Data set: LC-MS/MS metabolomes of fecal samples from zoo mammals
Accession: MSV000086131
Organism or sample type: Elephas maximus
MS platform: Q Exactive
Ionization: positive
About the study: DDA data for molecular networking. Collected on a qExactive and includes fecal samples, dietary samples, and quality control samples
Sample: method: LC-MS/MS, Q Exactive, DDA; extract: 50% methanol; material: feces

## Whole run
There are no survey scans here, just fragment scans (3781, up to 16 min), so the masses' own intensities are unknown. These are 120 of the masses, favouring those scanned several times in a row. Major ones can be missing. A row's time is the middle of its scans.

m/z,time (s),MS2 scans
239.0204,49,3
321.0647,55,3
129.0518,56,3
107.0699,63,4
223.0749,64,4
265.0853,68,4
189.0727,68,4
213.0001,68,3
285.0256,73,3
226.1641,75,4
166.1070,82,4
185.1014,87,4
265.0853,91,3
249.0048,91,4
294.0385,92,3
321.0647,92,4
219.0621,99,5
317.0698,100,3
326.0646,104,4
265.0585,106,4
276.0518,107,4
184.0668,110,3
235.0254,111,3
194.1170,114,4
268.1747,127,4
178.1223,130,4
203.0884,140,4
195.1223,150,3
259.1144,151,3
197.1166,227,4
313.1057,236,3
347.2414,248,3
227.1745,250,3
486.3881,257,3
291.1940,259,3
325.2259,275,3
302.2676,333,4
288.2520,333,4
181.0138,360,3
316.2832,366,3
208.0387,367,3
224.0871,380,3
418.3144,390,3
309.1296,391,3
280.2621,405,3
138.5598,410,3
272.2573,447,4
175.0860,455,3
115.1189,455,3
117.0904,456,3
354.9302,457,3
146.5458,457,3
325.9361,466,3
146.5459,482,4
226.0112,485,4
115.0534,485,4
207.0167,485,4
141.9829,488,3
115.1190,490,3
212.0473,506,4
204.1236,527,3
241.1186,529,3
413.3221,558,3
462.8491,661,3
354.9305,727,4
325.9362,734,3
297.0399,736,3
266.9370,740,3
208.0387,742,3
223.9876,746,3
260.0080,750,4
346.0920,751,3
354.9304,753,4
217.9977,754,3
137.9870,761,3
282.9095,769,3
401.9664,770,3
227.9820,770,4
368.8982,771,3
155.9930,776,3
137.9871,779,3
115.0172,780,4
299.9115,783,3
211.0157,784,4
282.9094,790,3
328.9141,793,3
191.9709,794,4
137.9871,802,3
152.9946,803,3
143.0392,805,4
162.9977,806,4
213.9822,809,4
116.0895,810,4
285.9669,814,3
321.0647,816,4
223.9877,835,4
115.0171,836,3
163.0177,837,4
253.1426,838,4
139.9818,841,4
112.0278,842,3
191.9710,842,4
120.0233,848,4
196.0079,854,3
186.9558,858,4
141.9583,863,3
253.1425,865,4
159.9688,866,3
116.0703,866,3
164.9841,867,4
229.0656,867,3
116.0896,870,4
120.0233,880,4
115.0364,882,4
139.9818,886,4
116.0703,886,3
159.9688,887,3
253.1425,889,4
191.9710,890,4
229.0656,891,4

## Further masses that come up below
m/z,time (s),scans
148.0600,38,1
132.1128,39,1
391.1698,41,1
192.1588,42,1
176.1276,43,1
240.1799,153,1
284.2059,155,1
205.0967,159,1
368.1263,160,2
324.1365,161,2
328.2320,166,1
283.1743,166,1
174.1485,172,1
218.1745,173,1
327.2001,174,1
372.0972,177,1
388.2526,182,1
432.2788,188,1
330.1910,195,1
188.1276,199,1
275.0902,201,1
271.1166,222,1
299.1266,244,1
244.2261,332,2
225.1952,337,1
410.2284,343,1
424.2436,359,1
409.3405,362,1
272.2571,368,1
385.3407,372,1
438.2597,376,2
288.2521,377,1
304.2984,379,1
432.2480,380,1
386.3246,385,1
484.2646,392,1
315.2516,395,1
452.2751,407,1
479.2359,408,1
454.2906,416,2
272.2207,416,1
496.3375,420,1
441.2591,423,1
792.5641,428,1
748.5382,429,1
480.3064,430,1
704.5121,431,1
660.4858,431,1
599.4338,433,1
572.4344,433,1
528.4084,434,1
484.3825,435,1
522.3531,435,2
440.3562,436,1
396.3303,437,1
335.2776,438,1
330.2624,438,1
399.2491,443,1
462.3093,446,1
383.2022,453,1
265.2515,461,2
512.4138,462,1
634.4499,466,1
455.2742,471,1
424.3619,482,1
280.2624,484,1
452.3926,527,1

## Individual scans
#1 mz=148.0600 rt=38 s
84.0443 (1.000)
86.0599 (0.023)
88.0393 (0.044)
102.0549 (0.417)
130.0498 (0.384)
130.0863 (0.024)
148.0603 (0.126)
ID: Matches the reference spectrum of glutamic acid. Formula C5H9NO4, ion [M+H]+, structure NC(CCC(=O)O)C(=O)O. Class: Organic acids and derivatives > Carboxylic acids and derivatives.
Assigned peaks:
  84.0443 C4H6NO+ loss of CH2O2 + H2O
  102.0549 C4H8NO2+ loss of CH2O2
  130.0498 C5H8NO3+ loss of H2O
  148.0603 C5H10NO4+ (precursor)

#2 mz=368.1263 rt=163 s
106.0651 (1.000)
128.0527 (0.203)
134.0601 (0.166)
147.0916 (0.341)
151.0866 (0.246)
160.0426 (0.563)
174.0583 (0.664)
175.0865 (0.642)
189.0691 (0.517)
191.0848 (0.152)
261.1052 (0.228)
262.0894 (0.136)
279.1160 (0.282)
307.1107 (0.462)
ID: Tentatively CC1(C)SC(C(NC(=O)C(N)c2ccccc2)C(=O)O)NC1C(=O)O or a related isomer (C16H21N3O5S, [M+H]+). Likely class: Carboxylic acids and derivatives.
Assigned peaks:
  106.0651 C7H8N+
  128.0527 C6H10NS+
  134.0601 C8H8NO+
  147.0916 C9H11N2+
  151.0866 C8H11N2O+
  160.0426 C6H10NO2S+
  174.0583 C7H12NO2S+
  175.0865 C10H11N2O+
  261.1052 C14H17N2OS+
  262.0894 C14H16NO2S+
  279.1160 C14H19N2O2S+ loss of C2H3NO3
  307.1107 C15H19N2O3S+ loss of CH3NO2

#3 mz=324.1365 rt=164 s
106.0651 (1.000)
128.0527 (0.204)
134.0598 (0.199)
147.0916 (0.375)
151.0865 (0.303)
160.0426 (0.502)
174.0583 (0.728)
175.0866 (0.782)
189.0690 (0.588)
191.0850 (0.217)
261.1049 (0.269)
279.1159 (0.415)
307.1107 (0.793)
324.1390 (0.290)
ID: Likely CC1(C)SC(CNC(=O)C(N)c2ccccc2)NC1C(=O)O (C15H21N3O3S, [M+H]+). Likely class: Carboxylic acids and derivatives.
Assigned peaks:
  106.0651 C7H8N+ (*C(N)c1ccccc1)
  128.0527 C6H10NS+
  134.0598 C8H8NO+ (*C(=O)C(N)c1ccccc1)
  147.0916 C9H11N2+
  151.0865 C8H11N2O+ (*NC(=O)C(N)c1ccccc1)
  160.0426 C6H10NO2S+ (*C1NC(C(=O)O)C(C)(C)S1)
  174.0583 C7H12NO2S+ (*CC1NC(C(=O)O)C(C)(C)S1)
  175.0866 C10H11N2O+
  189.0690 C7H13N2O2S+ (*NCC1NC(C(=O)O)C(C)(C)S1)
  191.0850 C7H15N2O2S+ (*NCC1NC(C(=O)O)C(C)(C)S1)
  261.1049 C14H17N2OS+ loss of CH5NO2
  279.1159 C14H19N2O2S+ loss of CH3NO
  307.1107 C15H19N2O3S+ loss of NH3
  324.1390 C15H22N3O3S+ (precursor)
Possible structures for C15H21N3O3S [M+H]+ (probability):
  CC1(C)SC(CNC(=O)C(N)c2ccccc2)NC1C(=O)O, p=71%
  none of these, p=29%

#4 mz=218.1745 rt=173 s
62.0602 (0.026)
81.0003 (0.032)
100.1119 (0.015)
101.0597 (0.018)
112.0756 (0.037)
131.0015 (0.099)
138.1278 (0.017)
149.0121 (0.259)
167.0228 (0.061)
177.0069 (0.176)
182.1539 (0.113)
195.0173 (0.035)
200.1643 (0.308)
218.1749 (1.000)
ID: [M+H]+ of C11H23NO3; best candidate, uncertain: 9-(2-hydroxyethylamino)nonanoic acid, O=C(O)CCCCCCCCNCCO.

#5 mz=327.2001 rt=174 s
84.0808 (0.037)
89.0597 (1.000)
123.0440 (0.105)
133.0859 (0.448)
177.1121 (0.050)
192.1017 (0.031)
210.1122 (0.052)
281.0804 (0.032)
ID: [M+H]+ of C14H30O8: heptaethylene glycol, OCCOCCOCCOCCOCCOCCOCCO. Likely class: Organooxygen compounds.
Assigned peaks:
  89.0597 C4H9O2+ (*CCOCCO)
  123.0440 C7H7O2+
  133.0859 C6H13O3+ (*CCOCCOCCO)
  177.1121 C8H17O4+ (*CCOCCOCCOCCO)
Possible structures for C14H30O8 [M+H]+ (probability):
  heptaethylene glycol, OCCOCCOCCOCCOCCOCCOCCO, p=97%
  none of these, p=3%

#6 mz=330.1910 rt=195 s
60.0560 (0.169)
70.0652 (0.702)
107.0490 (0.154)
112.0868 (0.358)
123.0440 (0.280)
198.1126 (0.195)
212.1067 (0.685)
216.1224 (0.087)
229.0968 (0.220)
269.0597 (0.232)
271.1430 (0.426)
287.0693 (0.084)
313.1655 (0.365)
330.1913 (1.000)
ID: Tentatively H-Arg-4MbetaNA, COc1cc(NC(=O)C(N)CCCN=C(N)N)cc2ccccc12 or a related isomer (C17H23N5O2, [M+H]+).
Assigned peaks:
  70.0652 C4H8N+
  107.0490 C7H7O+
  112.0868 C5H10N3+
  123.0440 C7H7O2+
  212.1067 C14H14NO+
  229.0968 C13H13N2O2+
  313.1655 C17H21N4O2+ loss of NH3
  330.1913 C17H24N5O2+ (precursor)

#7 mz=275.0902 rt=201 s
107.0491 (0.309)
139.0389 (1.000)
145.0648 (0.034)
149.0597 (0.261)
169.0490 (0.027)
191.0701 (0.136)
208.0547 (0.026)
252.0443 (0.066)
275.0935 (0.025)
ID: C15H14O5, [M+H]+: Afzelechin or an isomer (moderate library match). Oc1ccc(C2Oc3cc(O)cc(O)c3CC2O)cc1. Class: Flavonoids.
Assigned peaks:
  107.0491 C7H7O+
  139.0389 C7H7O3+
  145.0648 C10H9O+
  149.0597 C9H9O2+
  169.0490 C8H9O4+
  191.0701 C11H11O3+ loss of C4H4O2
  275.0935 C15H15O5+ (precursor)

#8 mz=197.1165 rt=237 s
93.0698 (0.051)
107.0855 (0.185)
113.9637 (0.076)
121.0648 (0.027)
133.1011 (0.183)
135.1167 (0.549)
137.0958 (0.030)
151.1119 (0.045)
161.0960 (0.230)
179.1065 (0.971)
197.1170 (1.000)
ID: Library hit: Loliolide; C11H16O3; [M+H]+; C1(C)(C)CC(O)CC2(C)OC(=O)C=C12.
Assigned peaks:
  93.0698 C7H9+
  107.0855 C8H11+ loss of C3H6O3
  121.0648 C8H9O+ loss of C3H8O2
  133.1011 C10H13+ loss of CH2O2 + H2O
  135.1167 C10H15+ loss of CH2O3
  137.0958 C9H13O+ loss of C2H4O2
  151.1119 C10H15O+ loss of CH2O2
  161.0960 C11H13O+ loss of 2 H2O
  179.1065 C11H15O2+ loss of H2O
  197.1170 C11H17O3+ (precursor)

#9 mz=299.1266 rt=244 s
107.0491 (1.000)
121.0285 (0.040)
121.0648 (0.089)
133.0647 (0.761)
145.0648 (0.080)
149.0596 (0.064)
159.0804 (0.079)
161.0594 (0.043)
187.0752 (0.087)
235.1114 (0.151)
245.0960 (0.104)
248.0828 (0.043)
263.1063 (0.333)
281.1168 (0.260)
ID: Neutral formula C18H18O4 ([M+H]+); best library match Enterolactone, SMILES O=C1OCC(Cc2cccc(O)c2)C1Cc1cccc(O)c1. Compound class: Lignans, neolignans and related compounds / Furanoid lignans.
Assigned peaks:
  107.0491 C7H7O+ (*Cc1cccc(O)c1)
  121.0285 C7H5O2+
  121.0648 C8H9O+
  133.0647 C9H9O+
  145.0648 C10H9O+
  149.0596 C9H9O2+
  159.0804 C11H11O+
  161.0594 C10H9O2+
  187.0752 C12H11O2+
  235.1114 C17H15O+ loss of CH2O2 + H2O
  245.0960 C18H13O+ loss of 3 H2O
  263.1063 C18H15O2+ loss of 2 H2O
  281.1168 C18H17O3+ loss of H2O

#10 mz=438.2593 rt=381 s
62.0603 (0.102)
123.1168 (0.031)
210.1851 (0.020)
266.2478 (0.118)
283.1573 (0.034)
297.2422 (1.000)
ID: Fragments are those of a lysophosphatidylethanolamine. Mass fits LPE 15:1, C20H40NO7P, as [M+H]+.
Assigned peaks:
  62.0603 C2H8NO+
  266.2478 C17H32NO+
  297.2422 C18H33O3+

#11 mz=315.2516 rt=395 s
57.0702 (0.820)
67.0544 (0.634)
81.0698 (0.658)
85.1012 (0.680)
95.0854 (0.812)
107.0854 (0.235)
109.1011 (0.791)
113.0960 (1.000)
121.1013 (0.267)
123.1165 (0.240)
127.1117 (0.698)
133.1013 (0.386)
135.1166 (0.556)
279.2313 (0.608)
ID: A weak lead: FA 18:1;O2, C18H34O4, [M+H]+.
Assigned peaks:
  57.0702 C4H9+
  67.0544 C5H7+
  81.0698 C6H9+
  85.1012 C6H13+
  95.0854 C7H11+
  107.0854 C8H11+
  109.1011 C8H13+
  113.0960 C7H13O+
  121.1013 C9H13+
  123.1165 C9H15+
  127.1117 C8H15O+
  133.1013 C10H13+
  135.1166 C10H15+
  279.2313 C18H31O2+ loss of 2 H2O

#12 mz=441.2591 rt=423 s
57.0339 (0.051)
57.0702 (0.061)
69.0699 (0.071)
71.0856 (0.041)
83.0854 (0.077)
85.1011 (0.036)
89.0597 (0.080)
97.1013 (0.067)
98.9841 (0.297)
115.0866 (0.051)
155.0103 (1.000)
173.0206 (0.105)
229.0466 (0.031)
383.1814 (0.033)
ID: A weak lead: LPG O-14:1, C20H41O8P, [M+H]+.
Assigned peaks:
  57.0339 C3H5O+
  57.0702 C4H9+
  69.0699 C5H9+
  71.0856 C5H11+
  83.0854 C6H11+
  89.0597 C4H9O2+
  97.1013 C7H13+
  98.9841 H4O4P+
  155.0103 C3H8O5P+
  173.0206 C3H10O6P+

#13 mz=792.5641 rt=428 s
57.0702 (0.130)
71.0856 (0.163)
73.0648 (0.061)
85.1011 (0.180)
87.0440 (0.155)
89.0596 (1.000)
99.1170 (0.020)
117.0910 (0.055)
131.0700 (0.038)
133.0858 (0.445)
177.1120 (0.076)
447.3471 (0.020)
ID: [M+NH4]+ of C38H78O15; probably CCCCCCCCCCOCCOCCOCCOCCOCCOCCOCCOCCOCCOCCOCCOCCOCCOCCO or a near isomer.
Assigned peaks:
  57.0702 C4H9+
  71.0856 C5H11+
  73.0648 C4H9O+
  85.1011 C6H13+
  87.0440 C4H7O2+
  89.0596 C4H9O2+
  117.0910 C6H13O2+
  133.0858 C6H13O3+
  177.1120 C8H17O4+

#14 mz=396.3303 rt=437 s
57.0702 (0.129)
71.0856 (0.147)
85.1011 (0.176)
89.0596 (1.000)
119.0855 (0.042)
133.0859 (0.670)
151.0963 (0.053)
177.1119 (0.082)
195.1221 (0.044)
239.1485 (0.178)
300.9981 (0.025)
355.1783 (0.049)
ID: Tentatively 2-[2-[2-[2-(2-decoxyethoxy)ethoxy]ethoxy]ethoxy]ethanol, CCCCCCCCCCOCCOCCOCCOCCOCCO or a related isomer (C20H42O6, [M+NH4]+). Likely class: Organooxygen compounds.
Assigned peaks:
  57.0702 C4H9+
  71.0856 C5H11+
  85.1011 C6H13+
  89.0596 C4H9O2+
  119.0855 C9H11+
  133.0859 C6H13O3+
  151.0963 C6H15O4+
  177.1119 C8H17O4+
  195.1221 C8H19O5+
  239.1485 C10H23O6+

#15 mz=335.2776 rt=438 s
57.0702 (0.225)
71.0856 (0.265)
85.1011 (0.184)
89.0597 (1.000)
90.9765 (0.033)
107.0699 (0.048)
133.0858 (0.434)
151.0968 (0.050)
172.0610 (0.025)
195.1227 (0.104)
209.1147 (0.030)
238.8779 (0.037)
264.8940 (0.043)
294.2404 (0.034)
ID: Tentatively 2-[2-[2-(2-decoxyethoxy)ethoxy]ethoxy]ethanol, CCCCCCCCCCOCCOCCOCCOCCO or a related isomer (C18H38O5, [M+H]+). Likely class: Organooxygen compounds.
Assigned peaks:
  57.0702 C4H9+
  71.0856 C5H11+
  85.1011 C6H13+
  107.0699 C4H11O3+
  151.0968 C6H15O4+
  195.1227 C8H19O5+

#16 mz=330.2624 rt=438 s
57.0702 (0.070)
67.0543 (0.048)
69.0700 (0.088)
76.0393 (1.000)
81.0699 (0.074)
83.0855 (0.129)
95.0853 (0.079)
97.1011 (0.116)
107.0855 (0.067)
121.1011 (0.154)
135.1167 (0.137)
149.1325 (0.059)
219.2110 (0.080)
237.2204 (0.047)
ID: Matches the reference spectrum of 3-hydroxyhexadecanoyl glycine. Formula C18H35NO4, ion [M+H]+, structure CCCCCCCCCCCCCC(O)CC(=O)NCC(=O)O. Branching and double-bond position are not determined by this spectrum. Class: Organic acids and derivatives > Carboxylic acids and derivatives.
Assigned peaks:
  57.0702 C4H9+
  67.0543 C5H7+
  69.0700 C5H9+
  76.0393 C2H6NO2+
  81.0699 C6H9+
  83.0855 C6H11+
  95.0853 C7H11+
  97.1011 C7H13+
  107.0855 C8H11+
  121.1011 C9H13+
  135.1167 C10H15+
  149.1325 C11H17+
  219.2110 C16H27+
  237.2204 C16H29O+ loss of C2H7NO3

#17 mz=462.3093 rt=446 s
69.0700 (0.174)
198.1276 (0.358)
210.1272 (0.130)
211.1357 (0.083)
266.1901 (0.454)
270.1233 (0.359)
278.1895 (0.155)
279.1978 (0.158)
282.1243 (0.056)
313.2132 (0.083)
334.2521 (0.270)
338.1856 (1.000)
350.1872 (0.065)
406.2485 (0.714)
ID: Formula C29H39N3O2, ion [M+H]+. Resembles echinulin (C=CC(C)(C)c1[nH]c2c(CC=C(C)C)cc(CC=C(C)C)cc2c1CC1NC(=O)C(C)NC1=O) but not peak for peak; possibly an isomer. Belongs to Carboxylic acids and derivatives.
Assigned peaks:
  198.1276 C14H16N+
  210.1272 C15H16N+
  266.1901 C19H24N+
  270.1233 C15H16N3O2+
  278.1895 C20H24N+
  279.1978 C20H25N+•
  282.1243 C16H16N3O2+
  334.2521 C24H32N+
  338.1856 C20H24N3O2+
  350.1872 C21H24N3O2+
  406.2485 C25H32N3O2+ loss of C4H8

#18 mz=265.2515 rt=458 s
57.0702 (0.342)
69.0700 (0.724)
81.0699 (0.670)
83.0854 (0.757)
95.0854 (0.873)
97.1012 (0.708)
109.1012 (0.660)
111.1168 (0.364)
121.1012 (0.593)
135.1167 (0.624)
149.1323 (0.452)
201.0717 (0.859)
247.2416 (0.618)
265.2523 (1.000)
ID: [M+H-H2O]+ of FA 18:1, C18H34O2; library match, given at the level the spectrum supports.
Assigned peaks:
  57.0702 C4H9+
  69.0700 C5H9+
  81.0699 C6H9+
  83.0854 C6H11+
  95.0854 C7H11+
  97.1012 C7H13+
  109.1012 C8H13+
  111.1168 C8H15+
  121.1012 C9H13+
  135.1167 C10H15+
  149.1323 C11H17+
  247.2416 C18H31+ loss of H2O
  265.2523 C18H33O+ (precursor)

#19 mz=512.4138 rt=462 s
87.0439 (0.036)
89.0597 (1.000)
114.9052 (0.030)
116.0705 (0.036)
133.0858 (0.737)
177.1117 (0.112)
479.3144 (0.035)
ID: Tentatively Dodecylheptaglycol, CCCCCCCCCCCCOCCOCCOCCOCCOCCOCCOCCO or a related isomer (C26H54O8, [M+NH4]+).
Assigned peaks:
  89.0597 C4H9O2+
  133.0858 C6H13O3+
  177.1117 C8H17O4+

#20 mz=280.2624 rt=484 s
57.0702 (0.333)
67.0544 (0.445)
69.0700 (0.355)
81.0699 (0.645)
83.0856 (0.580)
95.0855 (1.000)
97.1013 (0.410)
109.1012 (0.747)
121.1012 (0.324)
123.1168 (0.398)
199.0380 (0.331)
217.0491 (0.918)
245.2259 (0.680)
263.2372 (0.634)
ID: A weak lead: FA 18:2 amide, C18H33NO, [M+H]+. This scan alone may not settle the call.
Assigned peaks:
  57.0702 C4H9+
  67.0544 C5H7+
  69.0700 C5H9+
  81.0699 C6H9+
  83.0856 C6H11+
  95.0855 C7H11+
  97.1013 C7H13+
  109.1012 C8H13+
  121.1012 C9H13+
  123.1168 C9H15+
  245.2259 C18H29+ loss of H2O + NH3
  263.2372 C18H31O+ loss of NH3

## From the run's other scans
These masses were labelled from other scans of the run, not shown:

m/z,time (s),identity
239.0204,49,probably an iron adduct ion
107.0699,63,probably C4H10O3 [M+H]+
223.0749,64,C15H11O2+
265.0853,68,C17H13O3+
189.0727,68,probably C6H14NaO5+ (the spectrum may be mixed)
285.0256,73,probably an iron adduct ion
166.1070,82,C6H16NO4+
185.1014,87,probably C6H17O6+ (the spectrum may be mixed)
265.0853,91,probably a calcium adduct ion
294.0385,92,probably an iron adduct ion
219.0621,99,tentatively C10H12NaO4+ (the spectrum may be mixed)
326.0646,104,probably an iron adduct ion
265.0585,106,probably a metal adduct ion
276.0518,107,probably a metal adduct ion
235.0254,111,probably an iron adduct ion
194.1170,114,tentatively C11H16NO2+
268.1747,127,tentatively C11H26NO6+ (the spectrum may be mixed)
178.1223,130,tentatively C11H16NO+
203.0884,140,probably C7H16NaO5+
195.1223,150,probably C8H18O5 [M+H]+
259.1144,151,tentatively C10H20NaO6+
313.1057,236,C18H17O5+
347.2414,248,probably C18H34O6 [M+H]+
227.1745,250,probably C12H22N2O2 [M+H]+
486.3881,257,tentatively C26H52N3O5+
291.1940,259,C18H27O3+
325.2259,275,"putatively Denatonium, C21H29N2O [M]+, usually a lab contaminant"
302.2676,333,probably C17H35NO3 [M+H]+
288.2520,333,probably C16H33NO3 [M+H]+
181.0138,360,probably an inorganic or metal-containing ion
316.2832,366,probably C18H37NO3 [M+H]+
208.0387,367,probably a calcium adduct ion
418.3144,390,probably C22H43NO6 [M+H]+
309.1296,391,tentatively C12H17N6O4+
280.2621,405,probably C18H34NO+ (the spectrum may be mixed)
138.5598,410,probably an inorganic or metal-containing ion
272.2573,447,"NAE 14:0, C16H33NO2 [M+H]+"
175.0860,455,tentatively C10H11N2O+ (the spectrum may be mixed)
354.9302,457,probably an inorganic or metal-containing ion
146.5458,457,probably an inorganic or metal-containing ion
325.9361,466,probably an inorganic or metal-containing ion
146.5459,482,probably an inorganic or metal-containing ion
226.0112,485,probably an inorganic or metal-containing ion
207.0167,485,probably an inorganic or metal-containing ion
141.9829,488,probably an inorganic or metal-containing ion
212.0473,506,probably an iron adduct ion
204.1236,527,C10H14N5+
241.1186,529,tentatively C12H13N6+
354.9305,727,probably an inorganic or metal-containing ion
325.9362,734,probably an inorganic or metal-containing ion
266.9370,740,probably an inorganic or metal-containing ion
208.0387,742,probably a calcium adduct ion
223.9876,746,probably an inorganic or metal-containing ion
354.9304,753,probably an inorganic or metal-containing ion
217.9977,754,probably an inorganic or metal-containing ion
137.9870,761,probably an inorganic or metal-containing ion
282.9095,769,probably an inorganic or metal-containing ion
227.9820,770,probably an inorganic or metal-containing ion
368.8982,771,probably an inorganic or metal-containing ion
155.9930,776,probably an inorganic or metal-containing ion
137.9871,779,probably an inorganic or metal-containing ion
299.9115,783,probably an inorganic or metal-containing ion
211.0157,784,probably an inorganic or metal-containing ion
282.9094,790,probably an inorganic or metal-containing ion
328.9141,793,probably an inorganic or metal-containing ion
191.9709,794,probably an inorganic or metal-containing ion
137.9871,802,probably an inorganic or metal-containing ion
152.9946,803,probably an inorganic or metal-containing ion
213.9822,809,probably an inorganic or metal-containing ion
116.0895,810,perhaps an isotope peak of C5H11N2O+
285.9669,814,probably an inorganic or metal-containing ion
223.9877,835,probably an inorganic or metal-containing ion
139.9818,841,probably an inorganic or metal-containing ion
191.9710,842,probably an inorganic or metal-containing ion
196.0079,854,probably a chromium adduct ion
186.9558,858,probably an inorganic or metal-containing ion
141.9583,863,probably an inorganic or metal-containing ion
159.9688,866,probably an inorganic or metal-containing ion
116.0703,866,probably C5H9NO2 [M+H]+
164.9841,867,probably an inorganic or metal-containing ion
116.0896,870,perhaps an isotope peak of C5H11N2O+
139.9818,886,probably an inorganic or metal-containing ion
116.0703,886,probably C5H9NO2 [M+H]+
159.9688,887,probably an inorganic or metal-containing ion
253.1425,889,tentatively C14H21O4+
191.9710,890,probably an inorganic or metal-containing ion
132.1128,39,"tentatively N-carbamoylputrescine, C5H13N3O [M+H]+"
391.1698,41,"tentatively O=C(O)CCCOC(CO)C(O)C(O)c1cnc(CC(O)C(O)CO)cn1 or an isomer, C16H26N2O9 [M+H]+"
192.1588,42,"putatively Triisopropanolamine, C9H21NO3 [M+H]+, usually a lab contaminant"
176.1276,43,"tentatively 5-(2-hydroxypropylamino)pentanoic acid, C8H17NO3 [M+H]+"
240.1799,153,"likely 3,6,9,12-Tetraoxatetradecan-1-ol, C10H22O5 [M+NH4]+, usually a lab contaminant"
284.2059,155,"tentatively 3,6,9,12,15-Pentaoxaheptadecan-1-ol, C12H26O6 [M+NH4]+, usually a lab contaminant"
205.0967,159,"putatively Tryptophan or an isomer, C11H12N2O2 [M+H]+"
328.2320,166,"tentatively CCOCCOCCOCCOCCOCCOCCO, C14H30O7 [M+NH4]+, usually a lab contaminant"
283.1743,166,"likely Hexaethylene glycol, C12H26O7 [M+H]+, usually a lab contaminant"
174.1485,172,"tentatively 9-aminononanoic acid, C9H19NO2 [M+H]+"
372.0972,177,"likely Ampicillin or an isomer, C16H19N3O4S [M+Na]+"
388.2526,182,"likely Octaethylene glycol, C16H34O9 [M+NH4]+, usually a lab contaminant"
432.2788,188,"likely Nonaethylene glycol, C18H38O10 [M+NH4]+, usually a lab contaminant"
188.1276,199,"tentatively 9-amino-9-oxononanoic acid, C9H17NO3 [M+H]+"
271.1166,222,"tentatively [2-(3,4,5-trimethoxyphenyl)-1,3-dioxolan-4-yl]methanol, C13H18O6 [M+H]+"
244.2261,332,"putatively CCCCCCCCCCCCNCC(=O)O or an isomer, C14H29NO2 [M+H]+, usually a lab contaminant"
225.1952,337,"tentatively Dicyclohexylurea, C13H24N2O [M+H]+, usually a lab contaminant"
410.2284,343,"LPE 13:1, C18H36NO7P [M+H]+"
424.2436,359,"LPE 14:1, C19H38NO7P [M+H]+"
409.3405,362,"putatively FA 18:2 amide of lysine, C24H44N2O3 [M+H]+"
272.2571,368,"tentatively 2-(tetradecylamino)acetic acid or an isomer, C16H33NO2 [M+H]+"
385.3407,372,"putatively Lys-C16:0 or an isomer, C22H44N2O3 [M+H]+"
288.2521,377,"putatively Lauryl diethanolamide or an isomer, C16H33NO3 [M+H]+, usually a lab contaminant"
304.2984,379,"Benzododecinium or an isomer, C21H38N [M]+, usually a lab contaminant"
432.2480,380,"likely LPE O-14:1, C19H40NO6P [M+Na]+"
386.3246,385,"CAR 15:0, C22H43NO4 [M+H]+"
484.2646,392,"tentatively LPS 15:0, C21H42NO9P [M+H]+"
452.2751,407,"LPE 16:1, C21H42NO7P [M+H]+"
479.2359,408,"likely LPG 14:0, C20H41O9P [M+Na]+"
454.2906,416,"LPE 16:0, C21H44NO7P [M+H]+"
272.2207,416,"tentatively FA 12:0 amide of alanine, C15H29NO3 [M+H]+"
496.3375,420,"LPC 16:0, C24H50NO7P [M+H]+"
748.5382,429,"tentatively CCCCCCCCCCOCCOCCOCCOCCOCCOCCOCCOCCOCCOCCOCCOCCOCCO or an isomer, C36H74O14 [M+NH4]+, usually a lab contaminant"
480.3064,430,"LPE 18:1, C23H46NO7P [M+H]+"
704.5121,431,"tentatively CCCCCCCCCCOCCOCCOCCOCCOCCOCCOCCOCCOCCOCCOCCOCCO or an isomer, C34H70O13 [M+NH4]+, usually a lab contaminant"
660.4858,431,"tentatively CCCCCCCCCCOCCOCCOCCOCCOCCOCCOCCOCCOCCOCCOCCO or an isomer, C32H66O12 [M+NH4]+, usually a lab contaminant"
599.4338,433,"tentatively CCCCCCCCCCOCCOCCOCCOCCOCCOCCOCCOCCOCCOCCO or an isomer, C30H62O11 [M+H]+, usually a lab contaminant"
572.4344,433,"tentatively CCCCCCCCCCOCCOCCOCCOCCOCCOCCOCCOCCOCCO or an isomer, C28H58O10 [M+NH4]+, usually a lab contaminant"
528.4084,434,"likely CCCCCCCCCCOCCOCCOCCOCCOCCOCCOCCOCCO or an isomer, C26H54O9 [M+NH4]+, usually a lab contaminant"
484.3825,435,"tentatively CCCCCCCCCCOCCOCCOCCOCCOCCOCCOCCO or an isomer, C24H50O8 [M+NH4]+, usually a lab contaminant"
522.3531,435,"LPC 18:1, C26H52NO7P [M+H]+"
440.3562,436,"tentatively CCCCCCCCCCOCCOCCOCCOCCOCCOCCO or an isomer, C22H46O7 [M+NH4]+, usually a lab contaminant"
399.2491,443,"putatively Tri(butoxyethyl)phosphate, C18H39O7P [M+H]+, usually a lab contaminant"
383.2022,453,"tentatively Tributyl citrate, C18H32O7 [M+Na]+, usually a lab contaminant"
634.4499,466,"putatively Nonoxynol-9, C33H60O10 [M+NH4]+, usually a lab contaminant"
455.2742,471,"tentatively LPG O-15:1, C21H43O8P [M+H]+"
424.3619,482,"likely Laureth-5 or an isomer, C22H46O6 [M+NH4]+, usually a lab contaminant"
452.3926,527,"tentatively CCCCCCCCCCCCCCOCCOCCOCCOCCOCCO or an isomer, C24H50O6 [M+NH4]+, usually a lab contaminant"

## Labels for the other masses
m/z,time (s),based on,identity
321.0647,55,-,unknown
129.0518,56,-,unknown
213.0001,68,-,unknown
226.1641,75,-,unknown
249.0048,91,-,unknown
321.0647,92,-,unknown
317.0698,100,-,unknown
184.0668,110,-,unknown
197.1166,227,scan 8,"putatively Loliolide, C11H16O3 [M+H]+"
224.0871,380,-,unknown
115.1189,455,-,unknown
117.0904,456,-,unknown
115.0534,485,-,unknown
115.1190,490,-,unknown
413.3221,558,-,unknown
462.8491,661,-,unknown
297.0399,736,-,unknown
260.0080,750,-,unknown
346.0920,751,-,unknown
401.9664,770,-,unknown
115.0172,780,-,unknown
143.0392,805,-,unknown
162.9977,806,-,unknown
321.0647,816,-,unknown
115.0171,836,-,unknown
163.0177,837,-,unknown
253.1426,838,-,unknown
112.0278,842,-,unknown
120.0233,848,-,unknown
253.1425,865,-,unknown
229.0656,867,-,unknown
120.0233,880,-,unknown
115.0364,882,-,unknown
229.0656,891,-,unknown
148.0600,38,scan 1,"putatively glutamic acid, C5H9NO4 [M+H]+"
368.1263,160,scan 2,"tentatively CC1(C)SC(C(NC(=O)C(N)c2ccccc2)C(=O)O)NC1C(=O)O or an isomer, C16H21N3O5S [M+H]+"
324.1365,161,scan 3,"likely CC1(C)SC(CNC(=O)C(N)c2ccccc2)NC1C(=O)O, C15H21N3O3S [M+H]+"
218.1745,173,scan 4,"tentatively 9-(2-hydroxyethylamino)nonanoic acid, C11H23NO3 [M+H]+"
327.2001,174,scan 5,"heptaethylene glycol, C14H30O8 [M+H]+, usually a lab contaminant"
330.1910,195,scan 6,"tentatively H-Arg-4MbetaNA or an isomer, C17H23N5O2 [M+H]+"
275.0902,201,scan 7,"tentatively Afzelechin or an isomer, C15H14O5 [M+H]+"
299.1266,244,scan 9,"putatively Enterolactone, C18H18O4 [M+H]+"
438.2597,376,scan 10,"LPE 15:1, C20H40NO7P [M+H]+"
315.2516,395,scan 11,"tentatively FA 18:1;O2, C18H34O4 [M+H]+"
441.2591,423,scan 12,"tentatively LPG O-14:1, C20H41O8P [M+H]+"
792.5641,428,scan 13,"likely CCCCCCCCCCOCCOCCOCCOCCOCCOCCOCCOCCOCCOCCOCCOCCOCCOCCO or an isomer, C38H78O15 [M+NH4]+, usually a lab contaminant"
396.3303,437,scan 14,"tentatively 2-[2-[2-[2-(2-decoxyethoxy)ethoxy]ethoxy]ethoxy]ethanol or an isomer, C20H42O6 [M+NH4]+, usually a lab contaminant"
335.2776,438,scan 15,"tentatively 2-[2-[2-(2-decoxyethoxy)ethoxy]ethoxy]ethanol or an isomer, C18H38O5 [M+H]+, usually a lab contaminant"
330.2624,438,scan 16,"putatively 3-hydroxyhexadecanoyl glycine or an isomer, C18H35NO4 [M+H]+"
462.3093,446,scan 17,"tentatively echinulin or an isomer, C29H39N3O2 [M+H]+"
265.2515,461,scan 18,"putatively FA 18:1, C18H34O2 [M+H-H2O]+"
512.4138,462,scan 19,"tentatively Dodecylheptaglycol or an isomer, C26H54O8 [M+NH4]+, usually a lab contaminant"
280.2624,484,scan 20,"tentatively FA 18:2 amide, C18H33NO [M+H]+"

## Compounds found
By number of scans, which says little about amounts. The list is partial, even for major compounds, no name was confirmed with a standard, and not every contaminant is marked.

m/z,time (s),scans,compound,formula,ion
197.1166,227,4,putatively Loliolide,C11H16O3,[M+H]+
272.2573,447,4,NAE 14:0,C16H33NO2,[M+H]+
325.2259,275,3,"putatively Denatonium, usually a lab contaminant",C21H29N2O,[M]+
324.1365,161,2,likely CC1(C)SC(CNC(=O)C(N)c2ccccc2)NC1C(=O)O,C15H21N3O3S,[M+H]+
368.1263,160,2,tentatively CC1(C)SC(C(NC(=O)C(N)c2ccccc2)C(=O)O)NC1C(=O)O or an isomer,C16H21N3O5S,[M+H]+
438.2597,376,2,LPE 15:1,C20H40NO7P,[M+H]+
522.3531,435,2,LPC 18:1,C26H52NO7P,[M+H]+
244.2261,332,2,"putatively CCCCCCCCCCCCNCC(=O)O or an isomer, usually a lab contaminant",C14H29NO2,[M+H]+
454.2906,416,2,LPE 16:0,C21H44NO7P,[M+H]+
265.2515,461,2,putatively FA 18:1,C18H34O2,[M+H-H2O]+
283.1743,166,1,"likely Hexaethylene glycol, usually a lab contaminant",C12H26O7,[M+H]+
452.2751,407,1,LPE 16:1,C21H42NO7P,[M+H]+
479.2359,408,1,likely LPG 14:0,C20H41O9P,[M+Na]+
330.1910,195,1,tentatively H-Arg-4MbetaNA or an isomer,C17H23N5O2,[M+H]+
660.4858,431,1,"tentatively CCCCCCCCCCOCCOCCOCCOCCOCCOCCOCCOCCOCCOCCOCCO or an isomer, usually a lab contaminant",C32H66O12,[M+NH4]+
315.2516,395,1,tentatively FA 18:1;O2,C18H34O4,[M+H]+
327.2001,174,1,"heptaethylene glycol, usually a lab contaminant",C14H30O8,[M+H]+
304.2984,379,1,"Benzododecinium or an isomer, usually a lab contaminant",C21H38N,[M]+
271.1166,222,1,"tentatively [2-(3,4,5-trimethoxyphenyl)-1,3-dioxolan-4-yl]methanol",C13H18O6,[M+H]+
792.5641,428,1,"likely CCCCCCCCCCOCCOCCOCCOCCOCCOCCOCCOCCOCCOCCOCCOCCOCCOCCO or an isomer, usually a lab contaminant",C38H78O15,[M+NH4]+
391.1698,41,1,tentatively O=C(O)CCCOC(CO)C(O)C(O)c1cnc(CC(O)C(O)CO)cn1 or an isomer,C16H26N2O9,[M+H]+
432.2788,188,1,"likely Nonaethylene glycol, usually a lab contaminant",C18H38O10,[M+NH4]+
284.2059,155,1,"tentatively 3,6,9,12,15-Pentaoxaheptadecan-1-ol, usually a lab contaminant",C12H26O6,[M+NH4]+
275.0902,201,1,tentatively Afzelechin or an isomer,C15H14O5,[M+H]+
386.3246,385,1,CAR 15:0,C22H43NO4,[M+H]+
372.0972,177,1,likely Ampicillin or an isomer,C16H19N3O4S,[M+Na]+
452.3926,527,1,"tentatively CCCCCCCCCCCCCCOCCOCCOCCOCCOCCO or an isomer, usually a lab contaminant",C24H50O6,[M+NH4]+
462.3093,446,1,tentatively echinulin or an isomer,C29H39N3O2,[M+H]+
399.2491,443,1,"putatively Tri(butoxyethyl)phosphate, usually a lab contaminant",C18H39O7P,[M+H]+
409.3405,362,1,putatively FA 18:2 amide of lysine,C24H44N2O3,[M+H]+
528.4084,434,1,"likely CCCCCCCCCCOCCOCCOCCOCCOCCOCCOCCOCCO or an isomer, usually a lab contaminant",C26H54O9,[M+NH4]+
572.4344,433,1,"tentatively CCCCCCCCCCOCCOCCOCCOCCOCCOCCOCCOCCOCCO or an isomer, usually a lab contaminant",C28H58O10,[M+NH4]+
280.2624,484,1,tentatively FA 18:2 amide,C18H33NO,[M+H]+
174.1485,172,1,tentatively 9-aminononanoic acid,C9H19NO2,[M+H]+
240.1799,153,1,"likely 3,6,9,12-Tetraoxatetradecan-1-ol, usually a lab contaminant",C10H22O5,[M+NH4]+
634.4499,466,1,"putatively Nonoxynol-9, usually a lab contaminant",C33H60O10,[M+NH4]+
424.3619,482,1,"likely Laureth-5 or an isomer, usually a lab contaminant",C22H46O6,[M+NH4]+
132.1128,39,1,tentatively N-carbamoylputrescine,C5H13N3O,[M+H]+
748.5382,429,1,"tentatively CCCCCCCCCCOCCOCCOCCOCCOCCOCCOCCOCCOCCOCCOCCOCCOCCO or an isomer, usually a lab contaminant",C36H74O14,[M+NH4]+
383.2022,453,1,"tentatively Tributyl citrate, usually a lab contaminant",C18H32O7,[M+Na]+
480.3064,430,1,LPE 18:1,C23H46NO7P,[M+H]+
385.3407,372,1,putatively Lys-C16:0 or an isomer,C22H44N2O3,[M+H]+
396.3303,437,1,"tentatively 2-[2-[2-[2-(2-decoxyethoxy)ethoxy]ethoxy]ethoxy]ethanol or an isomer, usually a lab contaminant",C20H42O6,[M+NH4]+
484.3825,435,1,"tentatively CCCCCCCCCCOCCOCCOCCOCCOCCOCCOCCO or an isomer, usually a lab contaminant",C24H50O8,[M+NH4]+
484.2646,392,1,tentatively LPS 15:0,C21H42NO9P,[M+H]+
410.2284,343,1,LPE 13:1,C18H36NO7P,[M+H]+
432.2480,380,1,likely LPE O-14:1,C19H40NO6P,[M+Na]+
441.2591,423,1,tentatively LPG O-14:1,C20H41O8P,[M+H]+
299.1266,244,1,putatively Enterolactone,C18H18O4,[M+H]+
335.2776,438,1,"tentatively 2-[2-[2-(2-decoxyethoxy)ethoxy]ethoxy]ethanol or an isomer, usually a lab contaminant",C18H38O5,[M+H]+
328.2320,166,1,"tentatively CCOCCOCCOCCOCCOCCOCCO, usually a lab contaminant",C14H30O7,[M+NH4]+
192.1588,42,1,"putatively Triisopropanolamine, usually a lab contaminant",C9H21NO3,[M+H]+
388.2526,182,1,"likely Octaethylene glycol, usually a lab contaminant",C16H34O9,[M+NH4]+
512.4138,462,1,"tentatively Dodecylheptaglycol or an isomer, usually a lab contaminant",C26H54O8,[M+NH4]+
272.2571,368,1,tentatively 2-(tetradecylamino)acetic acid or an isomer,C16H33NO2,[M+H]+
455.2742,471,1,tentatively LPG O-15:1,C21H43O8P,[M+H]+
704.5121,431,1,"tentatively CCCCCCCCCCOCCOCCOCCOCCOCCOCCOCCOCCOCCOCCOCCOCCO or an isomer, usually a lab contaminant",C34H70O13,[M+NH4]+
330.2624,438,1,putatively 3-hydroxyhexadecanoyl glycine or an isomer,C18H35NO4,[M+H]+
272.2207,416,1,tentatively FA 12:0 amide of alanine,C15H29NO3,[M+H]+
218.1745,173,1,tentatively 9-(2-hydroxyethylamino)nonanoic acid,C11H23NO3,[M+H]+
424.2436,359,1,LPE 14:1,C19H38NO7P,[M+H]+
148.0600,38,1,putatively glutamic acid,C5H9NO4,[M+H]+
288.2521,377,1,"putatively Lauryl diethanolamide or an isomer, usually a lab contaminant",C16H33NO3,[M+H]+
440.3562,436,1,"tentatively CCCCCCCCCCOCCOCCOCCOCCOCCOCCO or an isomer, usually a lab contaminant",C22H46O7,[M+NH4]+
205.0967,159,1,putatively Tryptophan or an isomer,C11H12N2O2,[M+H]+
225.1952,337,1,"tentatively Dicyclohexylurea, usually a lab contaminant",C13H24N2O,[M+H]+
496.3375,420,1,LPC 16:0,C24H50NO7P,[M+H]+
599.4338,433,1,"tentatively CCCCCCCCCCOCCOCCOCCOCCOCCOCCOCCOCCOCCOCCO or an isomer, usually a lab contaminant",C30H62O11,[M+H]+
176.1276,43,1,tentatively 5-(2-hydroxypropylamino)pentanoic acid,C8H17NO3,[M+H]+
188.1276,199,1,tentatively 9-amino-9-oxononanoic acid,C9H17NO3,[M+H]+